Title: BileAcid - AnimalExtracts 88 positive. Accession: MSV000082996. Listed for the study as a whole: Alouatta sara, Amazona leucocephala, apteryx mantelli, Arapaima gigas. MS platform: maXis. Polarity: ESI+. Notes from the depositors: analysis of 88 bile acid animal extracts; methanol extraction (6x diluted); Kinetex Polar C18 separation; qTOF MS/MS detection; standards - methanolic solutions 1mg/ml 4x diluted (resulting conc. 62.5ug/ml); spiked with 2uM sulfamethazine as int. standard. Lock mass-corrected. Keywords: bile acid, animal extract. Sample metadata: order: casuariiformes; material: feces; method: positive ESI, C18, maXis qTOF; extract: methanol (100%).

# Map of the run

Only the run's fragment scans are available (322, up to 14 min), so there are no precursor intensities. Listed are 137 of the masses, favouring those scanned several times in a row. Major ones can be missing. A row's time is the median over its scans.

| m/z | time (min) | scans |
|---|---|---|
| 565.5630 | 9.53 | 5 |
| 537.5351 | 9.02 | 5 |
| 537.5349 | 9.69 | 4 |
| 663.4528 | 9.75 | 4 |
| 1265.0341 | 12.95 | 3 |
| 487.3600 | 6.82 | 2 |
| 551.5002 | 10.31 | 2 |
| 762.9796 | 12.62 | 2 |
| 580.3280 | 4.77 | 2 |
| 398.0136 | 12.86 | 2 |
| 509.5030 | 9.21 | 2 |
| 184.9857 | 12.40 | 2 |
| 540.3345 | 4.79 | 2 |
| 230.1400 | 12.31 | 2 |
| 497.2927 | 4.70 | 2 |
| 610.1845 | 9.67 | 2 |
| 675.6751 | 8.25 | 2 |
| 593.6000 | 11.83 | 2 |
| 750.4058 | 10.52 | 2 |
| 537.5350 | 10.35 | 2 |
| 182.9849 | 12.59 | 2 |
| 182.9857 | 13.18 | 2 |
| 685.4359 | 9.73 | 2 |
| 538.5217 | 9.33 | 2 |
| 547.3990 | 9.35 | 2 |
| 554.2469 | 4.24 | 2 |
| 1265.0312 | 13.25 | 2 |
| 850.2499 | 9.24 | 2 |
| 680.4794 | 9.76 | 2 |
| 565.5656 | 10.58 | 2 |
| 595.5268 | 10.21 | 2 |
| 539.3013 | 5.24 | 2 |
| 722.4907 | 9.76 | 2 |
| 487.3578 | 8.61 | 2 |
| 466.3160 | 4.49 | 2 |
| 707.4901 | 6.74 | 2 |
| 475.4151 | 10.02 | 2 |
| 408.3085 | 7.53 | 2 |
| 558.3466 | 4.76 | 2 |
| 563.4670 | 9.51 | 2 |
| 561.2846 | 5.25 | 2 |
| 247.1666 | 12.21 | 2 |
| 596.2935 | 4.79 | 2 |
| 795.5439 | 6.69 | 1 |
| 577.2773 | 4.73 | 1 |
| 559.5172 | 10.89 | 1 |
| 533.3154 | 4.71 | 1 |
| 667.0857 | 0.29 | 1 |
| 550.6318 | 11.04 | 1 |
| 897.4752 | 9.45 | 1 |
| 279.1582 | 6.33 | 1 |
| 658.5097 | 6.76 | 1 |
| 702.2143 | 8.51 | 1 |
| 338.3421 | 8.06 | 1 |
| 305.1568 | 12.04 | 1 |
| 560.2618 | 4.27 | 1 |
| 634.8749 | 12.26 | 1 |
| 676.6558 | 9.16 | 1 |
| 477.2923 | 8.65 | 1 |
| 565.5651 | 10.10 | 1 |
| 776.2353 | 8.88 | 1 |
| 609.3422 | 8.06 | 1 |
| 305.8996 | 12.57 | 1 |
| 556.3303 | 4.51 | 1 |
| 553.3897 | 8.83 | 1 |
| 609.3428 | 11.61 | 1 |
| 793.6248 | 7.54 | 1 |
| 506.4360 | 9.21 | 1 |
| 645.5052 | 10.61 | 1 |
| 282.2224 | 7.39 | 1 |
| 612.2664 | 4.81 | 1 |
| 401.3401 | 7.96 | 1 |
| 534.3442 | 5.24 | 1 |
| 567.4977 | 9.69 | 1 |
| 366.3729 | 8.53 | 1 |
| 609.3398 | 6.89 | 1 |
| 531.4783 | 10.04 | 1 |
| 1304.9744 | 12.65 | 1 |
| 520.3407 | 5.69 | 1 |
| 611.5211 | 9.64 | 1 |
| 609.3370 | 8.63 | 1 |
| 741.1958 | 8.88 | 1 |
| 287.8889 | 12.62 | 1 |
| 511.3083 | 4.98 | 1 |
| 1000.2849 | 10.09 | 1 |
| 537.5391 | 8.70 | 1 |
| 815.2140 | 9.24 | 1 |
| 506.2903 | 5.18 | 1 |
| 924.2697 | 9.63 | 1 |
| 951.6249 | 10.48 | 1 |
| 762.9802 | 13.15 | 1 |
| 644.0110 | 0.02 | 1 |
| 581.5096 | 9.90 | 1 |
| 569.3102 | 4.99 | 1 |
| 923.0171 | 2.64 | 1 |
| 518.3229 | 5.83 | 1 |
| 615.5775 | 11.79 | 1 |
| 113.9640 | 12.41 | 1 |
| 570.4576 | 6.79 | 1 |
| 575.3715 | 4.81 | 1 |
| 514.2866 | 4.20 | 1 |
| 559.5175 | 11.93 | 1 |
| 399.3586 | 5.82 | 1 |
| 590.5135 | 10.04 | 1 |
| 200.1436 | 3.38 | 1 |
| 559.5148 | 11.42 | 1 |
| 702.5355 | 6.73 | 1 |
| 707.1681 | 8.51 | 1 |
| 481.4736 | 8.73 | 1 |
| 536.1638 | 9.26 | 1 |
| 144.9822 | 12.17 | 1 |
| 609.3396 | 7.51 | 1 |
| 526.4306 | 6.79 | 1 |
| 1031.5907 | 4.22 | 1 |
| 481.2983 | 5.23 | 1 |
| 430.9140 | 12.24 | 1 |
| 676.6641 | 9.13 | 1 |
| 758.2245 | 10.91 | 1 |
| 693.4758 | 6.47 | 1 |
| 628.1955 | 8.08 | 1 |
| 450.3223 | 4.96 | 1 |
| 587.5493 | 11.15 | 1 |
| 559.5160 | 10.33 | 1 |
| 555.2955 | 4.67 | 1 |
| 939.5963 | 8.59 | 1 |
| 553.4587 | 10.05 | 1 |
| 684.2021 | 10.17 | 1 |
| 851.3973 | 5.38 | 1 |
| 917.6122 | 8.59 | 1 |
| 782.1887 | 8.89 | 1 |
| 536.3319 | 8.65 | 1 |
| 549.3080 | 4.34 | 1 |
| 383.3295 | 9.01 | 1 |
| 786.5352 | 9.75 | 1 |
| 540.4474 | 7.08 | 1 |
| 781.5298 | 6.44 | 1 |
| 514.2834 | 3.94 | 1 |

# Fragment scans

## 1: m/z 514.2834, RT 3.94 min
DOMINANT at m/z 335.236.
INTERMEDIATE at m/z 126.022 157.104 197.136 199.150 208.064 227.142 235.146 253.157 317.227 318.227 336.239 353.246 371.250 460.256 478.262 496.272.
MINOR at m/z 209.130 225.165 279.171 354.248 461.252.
Mass differences fit H2O to 496.272, 2 H2O to 478.262. Tentatively 7-oxo-taurodeoxycholate, CC(CCC(=O)NCCS(=O)(=O)O)C1CCC2C3C(=O)CC4CC(O)CCC4(C)C3CC(O)C12C (C26H43NO7S, [M+H]+). Class: Steroids and steroid derivatives.
Candidates for C26H43NO7S [M+H]+, with the chance of each:
7-oxo-taurodeoxycholate, CC(CCC(=O)NCCS(=O)(=O)O)C1CCC2C3C(=O)CC4CC(O)CCC4(C)C3CC(O)C12C (0.69)
not listed (0.31)

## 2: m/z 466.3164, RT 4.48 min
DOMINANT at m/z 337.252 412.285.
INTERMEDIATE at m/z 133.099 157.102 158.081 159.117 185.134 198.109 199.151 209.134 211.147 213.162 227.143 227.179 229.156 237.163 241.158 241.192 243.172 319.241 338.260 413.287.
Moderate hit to glycocholic acid, CC(CCC(=O)NCC(=O)O)C1CCC2C3C(O)CC4CC(O)CCC4(C)C3CC(O)C12C; C26H43NO6 as [M+H]+. The formula is firmer than the structure. Ambiguous: glycohyocholic acid (CC(CCC(=O)NCC(=O)O)C1CCC2C3C(O)C(O)C4CC(O)CCC4(C)C3CCC12C) fits too. Class: Lipids and lipid-like molecules / Steroids and steroid derivatives.

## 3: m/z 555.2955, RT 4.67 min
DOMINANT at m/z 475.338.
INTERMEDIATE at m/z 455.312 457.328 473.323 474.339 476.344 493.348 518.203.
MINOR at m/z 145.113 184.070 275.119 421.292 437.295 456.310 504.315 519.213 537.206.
Mass differences fit SO3 to 475.338. Tentatively CC(CCCC(C)(O)COS(=O)(=O)O)C1CCC2C3C(O)CC4CC(O)CCC4(C)C3CC(O)C12C or a related isomer (C27H48O8S, [M+Na]+). Class: Steroids and steroid derivatives.

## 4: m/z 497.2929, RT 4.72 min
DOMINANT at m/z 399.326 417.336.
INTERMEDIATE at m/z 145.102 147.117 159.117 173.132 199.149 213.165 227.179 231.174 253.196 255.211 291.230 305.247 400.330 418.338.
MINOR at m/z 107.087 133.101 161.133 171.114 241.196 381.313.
[M+H-2H2O]+ of CARP toxin (C27H48O8S); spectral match. C1(O)CCC2(C)C(C1)CC(O)C1C2CC(O)C2(C)C(C(C)CCCC(CO)COS(=O)(=O)O)CCC12

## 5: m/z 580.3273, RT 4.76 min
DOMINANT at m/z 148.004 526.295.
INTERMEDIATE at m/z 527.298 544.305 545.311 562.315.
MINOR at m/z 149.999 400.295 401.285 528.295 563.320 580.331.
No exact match. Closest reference: (((3a,7a,14a)-3,7,14-trihydroxy-24-oxocholan-24-yl)amino)ethanesulfonic acid, CC(CCC(=O)NCCS(=O)(=O)O)C1CCC2(O)C3C(O)CC4CC(O)CCC4(C)C3CCC12C ([M+Na]+ 538.2809), shifted by +42.0470 (+C3H6). (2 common, 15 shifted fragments) So [M+Na]+ of C29H51NO7S. Treat the relationship as a lead only.

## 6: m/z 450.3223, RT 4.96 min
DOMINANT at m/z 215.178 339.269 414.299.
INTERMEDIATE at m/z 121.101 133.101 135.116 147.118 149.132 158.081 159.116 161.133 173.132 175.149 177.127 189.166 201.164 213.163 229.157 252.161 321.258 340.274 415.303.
Formula C26H43NO5, ion [M+H]+. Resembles Glycoursodeoxycholic acid (C12(C)CCC3C(C(O)CC4CC(O)CCC43C)C1CCC2C(C)CCC(=O)NCC(=O)O) but not peak for peak; possibly an isomer. Alternative with the same formula: glycodeoxycholic acid (CC(CCC(=O)NCC(=O)O)C1CCC2C3CCC4CC(O)CCC4(C)C3CC(O)C12C).

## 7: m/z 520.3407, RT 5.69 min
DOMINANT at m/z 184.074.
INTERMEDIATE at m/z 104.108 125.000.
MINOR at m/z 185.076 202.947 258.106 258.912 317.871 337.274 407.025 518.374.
lysophosphatidylcholine; LPC 18:2; C26H50NO7P; [M+H]+.

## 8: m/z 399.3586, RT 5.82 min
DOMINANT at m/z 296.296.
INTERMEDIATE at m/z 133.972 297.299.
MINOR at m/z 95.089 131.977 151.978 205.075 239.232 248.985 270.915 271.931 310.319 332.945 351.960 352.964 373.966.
Tentatively pendecamaine, CCCCCCCCCCCCCCCC(=O)NCCC[N+](C)(C)CC(=O)[O-] or a related isomer (C23H46N2O3, [M+H]+).

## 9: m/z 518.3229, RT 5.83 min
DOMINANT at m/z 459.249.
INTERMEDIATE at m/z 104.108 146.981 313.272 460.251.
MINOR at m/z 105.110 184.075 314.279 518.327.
Lipid LPC 16:0 (C24H50NO7P, [M+Na]+); chains and positions are not fixed.

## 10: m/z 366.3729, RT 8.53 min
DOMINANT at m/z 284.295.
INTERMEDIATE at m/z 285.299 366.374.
[M+H]+ of C24H47NO; probably N-cyclohexyloctadecanamide, CCCCCCCCCCCCCCCCCC(=O)NC1CCCCC1 or a near isomer. Class: Fatty Acyls.

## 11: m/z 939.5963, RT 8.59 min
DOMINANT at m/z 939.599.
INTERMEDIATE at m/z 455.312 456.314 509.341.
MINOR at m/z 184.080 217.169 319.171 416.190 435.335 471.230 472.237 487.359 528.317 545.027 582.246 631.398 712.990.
Tentatively CC(C)(C)c1cc(CCC(=O)OCC(CO)(COC(=O)CCc2cc(C(C)(C)C)c(O)c(C(C)(C)C)c2)COC(=O)CCc2cc(C(C)(C)C)c(O)c(C(C)(C)C)c2)cc(C(C)(C)C)c1O (C56H84O10, [M+Na]+). Another ion of the same compound would help confirm this.

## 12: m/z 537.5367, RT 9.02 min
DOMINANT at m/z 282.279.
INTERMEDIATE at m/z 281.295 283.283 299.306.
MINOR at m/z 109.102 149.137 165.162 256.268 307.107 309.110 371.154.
Ion C34H69N2O2+, likely [M+H]+ of C34H68N2O2; structure open. Class: Fatty Acyls.
Candidates for C34H68N2O2 [M+H]+, with the chance of each:
N-[2-(hexadecanoylamino)ethyl]hexadecanamide, CCCCCCCCCCCCCCCC(=O)NCCNC(=O)CCCCCCCCCCCCCCC (0.62)
not listed (0.38)

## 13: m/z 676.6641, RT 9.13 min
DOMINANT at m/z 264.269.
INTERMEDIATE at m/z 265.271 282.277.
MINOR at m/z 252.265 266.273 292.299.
Fragments are those of a ceramide. Mass fits Cer 18:1;O2/26:1, C44H85NO3, as [M+H]+.

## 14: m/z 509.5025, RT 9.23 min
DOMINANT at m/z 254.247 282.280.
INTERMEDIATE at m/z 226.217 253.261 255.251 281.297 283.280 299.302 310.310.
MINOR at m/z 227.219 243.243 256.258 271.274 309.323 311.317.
Tentatively N-[2-(tetradecanoylamino)ethyl]hexadecanamide, CCCCCCCCCCCCCCCC(=O)NCCNC(=O)CCCCCCCCCCCCC or a related isomer (C32H64N2O2, [M+H]+).

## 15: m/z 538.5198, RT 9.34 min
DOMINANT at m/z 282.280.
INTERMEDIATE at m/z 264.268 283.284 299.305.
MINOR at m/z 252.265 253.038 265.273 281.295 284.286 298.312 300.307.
Lipid: Cer 18:1;O2/16:0 (C34H67NO3, [M+H]+).

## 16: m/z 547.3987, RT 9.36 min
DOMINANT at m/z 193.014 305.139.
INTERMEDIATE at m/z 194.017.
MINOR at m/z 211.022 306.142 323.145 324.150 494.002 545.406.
Ion C33H55O6+, likely [M+H]+ of C33H54O6; structure open. Class: Benzene and substituted derivatives.
Candidates for C33H54O6 [M+H]+, with the chance of each:
Tris(2-ethylhexyl)trimellitate, CCCCC(CC)COC(=O)c1ccc(C(=O)OCC(CC)CCCC)c(C(=O)OCC(CC)CCCC)c1 (0.27)
trioctyl benzene-1,2,4-tricarboxylate, CCCCCCCCOC(=O)c1ccc(C(=O)OCCCCCCCC)c(C(=O)OCCCCCCCC)c1 (0.19)
tris(6-methylheptyl) benzene-1,2,4-tricarboxylate, CC(C)CCCCCOC(=O)c1ccc(C(=O)OCCCCCC(C)C)c(C(=O)OCCCCCC(C)C)c1 (0.05)
trioctan-2-yl benzene-1,2,4-tricarboxylate, CCCCCCC(C)OC(=O)c1ccc(C(=O)OC(C)CCCCCC)c(C(=O)OC(C)CCCCCC)c1 (0.04)
not listed (0.45)

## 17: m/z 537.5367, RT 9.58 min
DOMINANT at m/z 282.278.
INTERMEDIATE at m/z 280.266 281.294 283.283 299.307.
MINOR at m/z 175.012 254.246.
Ion C34H69N2O2+, likely [M+H]+ of C34H68N2O2; structure open. This scan alone may not settle the call.
Candidates for C34H68N2O2 [M+H]+, with the chance of each:
N-[2-(hexadecanoylamino)ethyl]hexadecanamide, CCCCCCCCCCCCCCCC(=O)NCCNC(=O)CCCCCCCCCCCCCCC (0.36)
not listed (0.64)

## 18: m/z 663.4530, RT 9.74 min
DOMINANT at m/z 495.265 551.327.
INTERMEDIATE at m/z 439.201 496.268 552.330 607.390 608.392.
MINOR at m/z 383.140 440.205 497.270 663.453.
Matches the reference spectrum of Tris(2,4-di-tert-butylphenyl)phosphate. Formula C42H63O4P, ion [M+H]+, structure CC(C)(C)c1ccc(OP(=O)(Oc2ccc(C(C)(C)C)cc2C(C)(C)C)Oc2ccc(C(C)(C)C)cc2C(C)(C)C)c(C(C)(C)C)c1. Belongs to Organic acids and derivatives / Organic phosphoric acids and derivatives.

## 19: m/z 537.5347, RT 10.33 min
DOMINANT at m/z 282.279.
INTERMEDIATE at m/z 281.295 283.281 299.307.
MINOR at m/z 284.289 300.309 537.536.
Tentatively N-[2-(hexadecanoylamino)ethyl]hexadecanamide, CCCCCCCCCCCCCCCC(=O)NCCNC(=O)CCCCCCCCCCCCCCC or a related isomer (C34H68N2O2, [M+H]+). Class: Fatty Acyls.
Candidates for C34H68N2O2 [M+H]+, with the chance of each:
N-[2-(hexadecanoylamino)ethyl]hexadecanamide, CCCCCCCCCCCCCCCC(=O)NCCNC(=O)CCCCCCCCCCCCCCC (0.39)
not listed (0.61)

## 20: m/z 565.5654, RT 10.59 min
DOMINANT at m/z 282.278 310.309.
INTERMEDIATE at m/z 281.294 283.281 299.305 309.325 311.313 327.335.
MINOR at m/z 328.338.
[M+H]+ of C36H72N2O2; probably N-[2-(hexadecanoylamino)ethyl]octadecanamide, CCCCCCCCCCCCCCCCCC(=O)NCCNC(=O)CCCCCCCCCCCCCCC or a near isomer. Class: Fatty Acyls.

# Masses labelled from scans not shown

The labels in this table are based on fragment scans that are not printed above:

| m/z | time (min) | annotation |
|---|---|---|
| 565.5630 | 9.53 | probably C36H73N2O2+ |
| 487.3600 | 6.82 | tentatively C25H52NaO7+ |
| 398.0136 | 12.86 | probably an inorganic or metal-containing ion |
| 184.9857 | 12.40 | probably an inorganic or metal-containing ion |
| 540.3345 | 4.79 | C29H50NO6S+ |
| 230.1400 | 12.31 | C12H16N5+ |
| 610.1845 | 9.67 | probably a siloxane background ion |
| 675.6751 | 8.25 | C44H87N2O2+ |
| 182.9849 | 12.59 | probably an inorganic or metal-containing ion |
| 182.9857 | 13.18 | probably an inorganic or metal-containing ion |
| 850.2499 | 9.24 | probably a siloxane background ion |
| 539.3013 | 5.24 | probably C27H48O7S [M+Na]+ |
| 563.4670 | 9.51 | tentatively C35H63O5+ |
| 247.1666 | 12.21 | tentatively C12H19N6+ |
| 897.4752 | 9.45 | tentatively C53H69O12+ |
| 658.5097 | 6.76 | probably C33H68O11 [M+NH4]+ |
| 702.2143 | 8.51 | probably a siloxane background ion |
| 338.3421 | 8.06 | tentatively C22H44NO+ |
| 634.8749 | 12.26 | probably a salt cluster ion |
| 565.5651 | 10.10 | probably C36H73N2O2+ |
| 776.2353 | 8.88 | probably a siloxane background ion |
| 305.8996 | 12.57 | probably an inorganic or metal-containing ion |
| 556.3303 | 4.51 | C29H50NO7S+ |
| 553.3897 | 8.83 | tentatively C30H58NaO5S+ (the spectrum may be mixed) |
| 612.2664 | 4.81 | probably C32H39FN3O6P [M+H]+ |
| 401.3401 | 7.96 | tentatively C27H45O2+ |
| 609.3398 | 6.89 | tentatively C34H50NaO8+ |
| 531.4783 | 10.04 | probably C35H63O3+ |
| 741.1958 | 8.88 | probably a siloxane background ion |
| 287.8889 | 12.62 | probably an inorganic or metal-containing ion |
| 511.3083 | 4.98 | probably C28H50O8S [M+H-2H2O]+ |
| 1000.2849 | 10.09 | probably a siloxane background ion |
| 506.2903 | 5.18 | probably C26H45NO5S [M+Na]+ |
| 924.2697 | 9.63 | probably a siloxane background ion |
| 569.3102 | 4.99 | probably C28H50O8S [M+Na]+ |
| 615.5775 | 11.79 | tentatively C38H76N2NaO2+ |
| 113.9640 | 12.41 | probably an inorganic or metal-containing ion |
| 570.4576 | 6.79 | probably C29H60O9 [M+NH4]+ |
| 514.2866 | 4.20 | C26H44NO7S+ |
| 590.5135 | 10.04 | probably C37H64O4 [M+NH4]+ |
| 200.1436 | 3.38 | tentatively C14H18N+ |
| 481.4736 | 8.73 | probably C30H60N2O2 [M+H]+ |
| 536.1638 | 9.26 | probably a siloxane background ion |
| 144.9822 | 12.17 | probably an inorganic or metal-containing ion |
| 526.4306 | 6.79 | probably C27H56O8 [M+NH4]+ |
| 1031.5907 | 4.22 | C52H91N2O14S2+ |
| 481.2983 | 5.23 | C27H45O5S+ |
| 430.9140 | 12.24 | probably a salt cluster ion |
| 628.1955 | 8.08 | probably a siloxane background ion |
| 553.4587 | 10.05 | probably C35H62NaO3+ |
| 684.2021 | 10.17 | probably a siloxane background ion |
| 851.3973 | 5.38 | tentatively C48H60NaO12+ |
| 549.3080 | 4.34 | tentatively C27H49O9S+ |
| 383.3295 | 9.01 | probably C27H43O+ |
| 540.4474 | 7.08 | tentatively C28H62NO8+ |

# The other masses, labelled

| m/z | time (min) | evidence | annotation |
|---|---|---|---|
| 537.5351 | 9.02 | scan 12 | probably C34H68N2O2 [M+H]+ |
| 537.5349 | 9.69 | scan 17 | probably C34H68N2O2 [M+H]+ |
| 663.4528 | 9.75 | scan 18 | putatively Tris(2,4-di-tert-butylphenyl)phosphate, C42H63O4P [M+H]+, usually a lab contaminant |
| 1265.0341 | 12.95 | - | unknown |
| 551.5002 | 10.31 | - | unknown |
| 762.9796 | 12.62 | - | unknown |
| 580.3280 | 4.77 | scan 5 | probably C29H51NO7S [M+Na]+ |
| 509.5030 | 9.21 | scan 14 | tentatively N-[2-(tetradecanoylamino)ethyl]hexadecanamide or an isomer, C32H64N2O2 [M+H]+, usually a lab contaminant |
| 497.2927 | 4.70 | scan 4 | putatively CARP toxin, C27H48O8S [M+H-2H2O]+ |
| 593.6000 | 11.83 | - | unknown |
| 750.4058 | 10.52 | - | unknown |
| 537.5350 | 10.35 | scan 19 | tentatively N-[2-(hexadecanoylamino)ethyl]hexadecanamide or an isomer, C34H68N2O2 [M+H]+, usually a lab contaminant |
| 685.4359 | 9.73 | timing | probably [M+Na]+ of the molecule that gives 663.4528 (putatively Tris(2,4-di-tert-butylphenyl)phosphate), usually a lab contaminant |
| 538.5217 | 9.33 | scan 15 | Cer 18:1;O2/16:0, C34H67NO3 [M+H]+ |
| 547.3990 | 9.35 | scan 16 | probably C33H54O6 [M+H]+ |
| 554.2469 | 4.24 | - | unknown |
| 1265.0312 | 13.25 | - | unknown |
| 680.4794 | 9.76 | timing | probably [M+NH4]+ of the molecule that gives 663.4528 (putatively Tris(2,4-di-tert-butylphenyl)phosphate), usually a lab contaminant |
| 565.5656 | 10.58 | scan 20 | likely N-[2-(hexadecanoylamino)ethyl]octadecanamide or an isomer, C36H72N2O2 [M+H]+, usually a lab contaminant |
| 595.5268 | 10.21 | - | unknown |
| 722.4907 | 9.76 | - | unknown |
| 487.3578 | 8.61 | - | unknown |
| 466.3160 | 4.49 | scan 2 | tentatively glycocholic acid or an isomer, C26H43NO6 [M+H]+ |
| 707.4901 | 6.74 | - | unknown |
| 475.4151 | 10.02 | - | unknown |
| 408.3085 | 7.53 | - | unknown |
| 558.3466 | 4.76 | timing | probably [M+H]+ of the molecule that gives 580.3280 (C29H51NO7S) |
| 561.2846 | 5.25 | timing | probably [M+2Na-H]+ of the molecule that gives 539.3013 (C27H48O7S) |
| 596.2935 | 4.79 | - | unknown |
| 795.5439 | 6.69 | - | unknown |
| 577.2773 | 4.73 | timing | probably [M+2Na-H]+ of the molecule that gives 555.2955 (C27H48O8S) |
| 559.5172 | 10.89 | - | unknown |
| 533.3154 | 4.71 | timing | probably [M+H]+ of the molecule that gives 497.2927 (putatively CARP toxin) |
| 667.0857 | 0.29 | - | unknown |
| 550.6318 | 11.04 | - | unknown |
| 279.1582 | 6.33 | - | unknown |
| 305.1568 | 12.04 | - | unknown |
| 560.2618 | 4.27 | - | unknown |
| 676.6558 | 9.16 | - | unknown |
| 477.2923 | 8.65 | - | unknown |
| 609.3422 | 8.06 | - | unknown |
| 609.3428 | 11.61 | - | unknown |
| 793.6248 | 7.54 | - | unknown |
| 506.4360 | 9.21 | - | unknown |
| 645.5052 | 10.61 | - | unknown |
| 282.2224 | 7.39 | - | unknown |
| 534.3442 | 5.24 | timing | probably [M+NH4]+ of the molecule that gives 539.3013 (C27H48O7S) |
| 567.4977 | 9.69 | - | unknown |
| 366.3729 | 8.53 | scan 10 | likely N-cyclohexyloctadecanamide or an isomer, C24H47NO [M+H]+, usually a lab contaminant |
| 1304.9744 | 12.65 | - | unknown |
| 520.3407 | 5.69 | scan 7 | LPC 18:2, C26H50NO7P [M+H]+ |
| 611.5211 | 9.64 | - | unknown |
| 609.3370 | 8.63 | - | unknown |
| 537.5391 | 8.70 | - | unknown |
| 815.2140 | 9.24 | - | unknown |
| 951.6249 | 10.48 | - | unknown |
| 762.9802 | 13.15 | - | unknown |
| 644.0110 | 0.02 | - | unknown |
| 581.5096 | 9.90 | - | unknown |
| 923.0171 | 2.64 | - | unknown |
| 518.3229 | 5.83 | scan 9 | LPC 16:0, C24H50NO7P [M+Na]+ |
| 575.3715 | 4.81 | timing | probably [M+NH4]+ of the molecule that gives 580.3280 (C29H51NO7S) |
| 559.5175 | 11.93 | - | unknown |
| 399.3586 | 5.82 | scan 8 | tentatively pendecamaine or an isomer, C23H46N2O3 [M+H]+, usually a lab contaminant |
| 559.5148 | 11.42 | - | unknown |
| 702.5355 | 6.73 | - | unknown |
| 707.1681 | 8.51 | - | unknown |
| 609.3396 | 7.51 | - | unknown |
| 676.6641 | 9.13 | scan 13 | Cer 18:1;O2/26:1, C44H85NO3 [M+H]+ |
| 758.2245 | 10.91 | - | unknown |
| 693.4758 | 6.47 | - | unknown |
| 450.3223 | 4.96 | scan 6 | tentatively Glycoursodeoxycholic acid or an isomer, C26H43NO5 [M+H]+ |
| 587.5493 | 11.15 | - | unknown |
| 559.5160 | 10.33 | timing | probably [M+Na]+ of the molecule that gives 537.5350 (tentatively N-[2-(hexadecanoylamino)ethyl]hexadecanamide or an isomer), usually a lab contaminant |
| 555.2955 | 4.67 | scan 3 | tentatively CC(CCCC(C)(O)COS(=O)(=O)O)C1CCC2C3C(O)CC4CC(O)CCC4(C)C3CC(O)C12C or an isomer, C27H48O8S [M+Na]+ |
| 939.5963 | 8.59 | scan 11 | tentatively CC(C)(C)c1cc(CCC(=O)OCC(CO)(COC(=O)CCc2cc(C(C)(C)C)c(O)c(C(C)(C)C)c2)COC(=O)CCc2cc(C(C)(C)C)c(O)c(C(C)(C)C)c2)cc(C(C)(C)C)c1O, C56H84O10 [M+Na]+, usually a lab contaminant |
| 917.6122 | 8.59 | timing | probably [M+H]+ of the molecule that gives 939.5963 (C56H84O10), usually a lab contaminant |
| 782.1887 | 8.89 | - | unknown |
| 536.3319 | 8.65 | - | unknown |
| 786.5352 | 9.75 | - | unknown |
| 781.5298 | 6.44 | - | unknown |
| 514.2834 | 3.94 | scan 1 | tentatively 7-oxo-taurodeoxycholate, C26H43NO7S [M+H]+ |

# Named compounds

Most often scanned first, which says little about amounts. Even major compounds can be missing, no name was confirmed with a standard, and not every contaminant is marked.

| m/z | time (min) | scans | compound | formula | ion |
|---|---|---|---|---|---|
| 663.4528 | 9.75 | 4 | putatively Tris(2,4-di-tert-butylphenyl)phosphate, usually a lab contaminant | C42H63O4P | [M+H]+ |
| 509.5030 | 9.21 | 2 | tentatively N-[2-(tetradecanoylamino)ethyl]hexadecanamide or an isomer, usually a lab contaminant | C32H64N2O2 | [M+H]+ |
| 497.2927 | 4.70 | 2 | putatively CARP toxin | C27H48O8S | [M+H-2H2O]+ |
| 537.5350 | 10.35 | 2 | tentatively N-[2-(hexadecanoylamino)ethyl]hexadecanamide or an isomer, usually a lab contaminant | C34H68N2O2 | [M+H]+ |
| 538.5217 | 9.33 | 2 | Cer 18:1;O2/16:0 | C34H67NO3 | [M+H]+ |
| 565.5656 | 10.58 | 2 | likely N-[2-(hexadecanoylamino)ethyl]octadecanamide or an isomer, usually a lab contaminant | C36H72N2O2 | [M+H]+ |
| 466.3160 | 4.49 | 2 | tentatively glycocholic acid or an isomer | C26H43NO6 | [M+H]+ |
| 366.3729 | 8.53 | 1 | likely N-cyclohexyloctadecanamide or an isomer, usually a lab contaminant | C24H47NO | [M+H]+ |
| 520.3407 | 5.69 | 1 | LPC 18:2 | C26H50NO7P | [M+H]+ |
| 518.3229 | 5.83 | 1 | LPC 16:0 | C24H50NO7P | [M+Na]+ |
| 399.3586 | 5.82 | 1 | tentatively pendecamaine or an isomer, usually a lab contaminant | C23H46N2O3 | [M+H]+ |
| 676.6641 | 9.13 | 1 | Cer 18:1;O2/26:1 | C44H85NO3 | [M+H]+ |
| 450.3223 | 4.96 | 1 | tentatively Glycoursodeoxycholic acid or an isomer | C26H43NO5 | [M+H]+ |
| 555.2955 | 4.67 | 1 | tentatively CC(CCCC(C)(O)COS(=O)(=O)O)C1CCC2C3C(O)CC4CC(O)CCC4(C)C3CC(O)C12C or an isomer | C27H48O8S | [M+Na]+ |
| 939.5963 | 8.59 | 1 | tentatively CC(C)(C)c1cc(CCC(=O)OCC(CO)(COC(=O)CCc2cc(C(C)(C)C)c(O)c(C(C)(C)C)c2)COC(=O)CCc2cc(C(C)(C)C)c(O)c(C(C)(C)C)c2)cc(C(C)(C)C)c1O, usually a lab contaminant | C56H84O10 | [M+Na]+ |
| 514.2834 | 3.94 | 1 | tentatively 7-oxo-taurodeoxycholate | C26H43NO7S | [M+H]+ |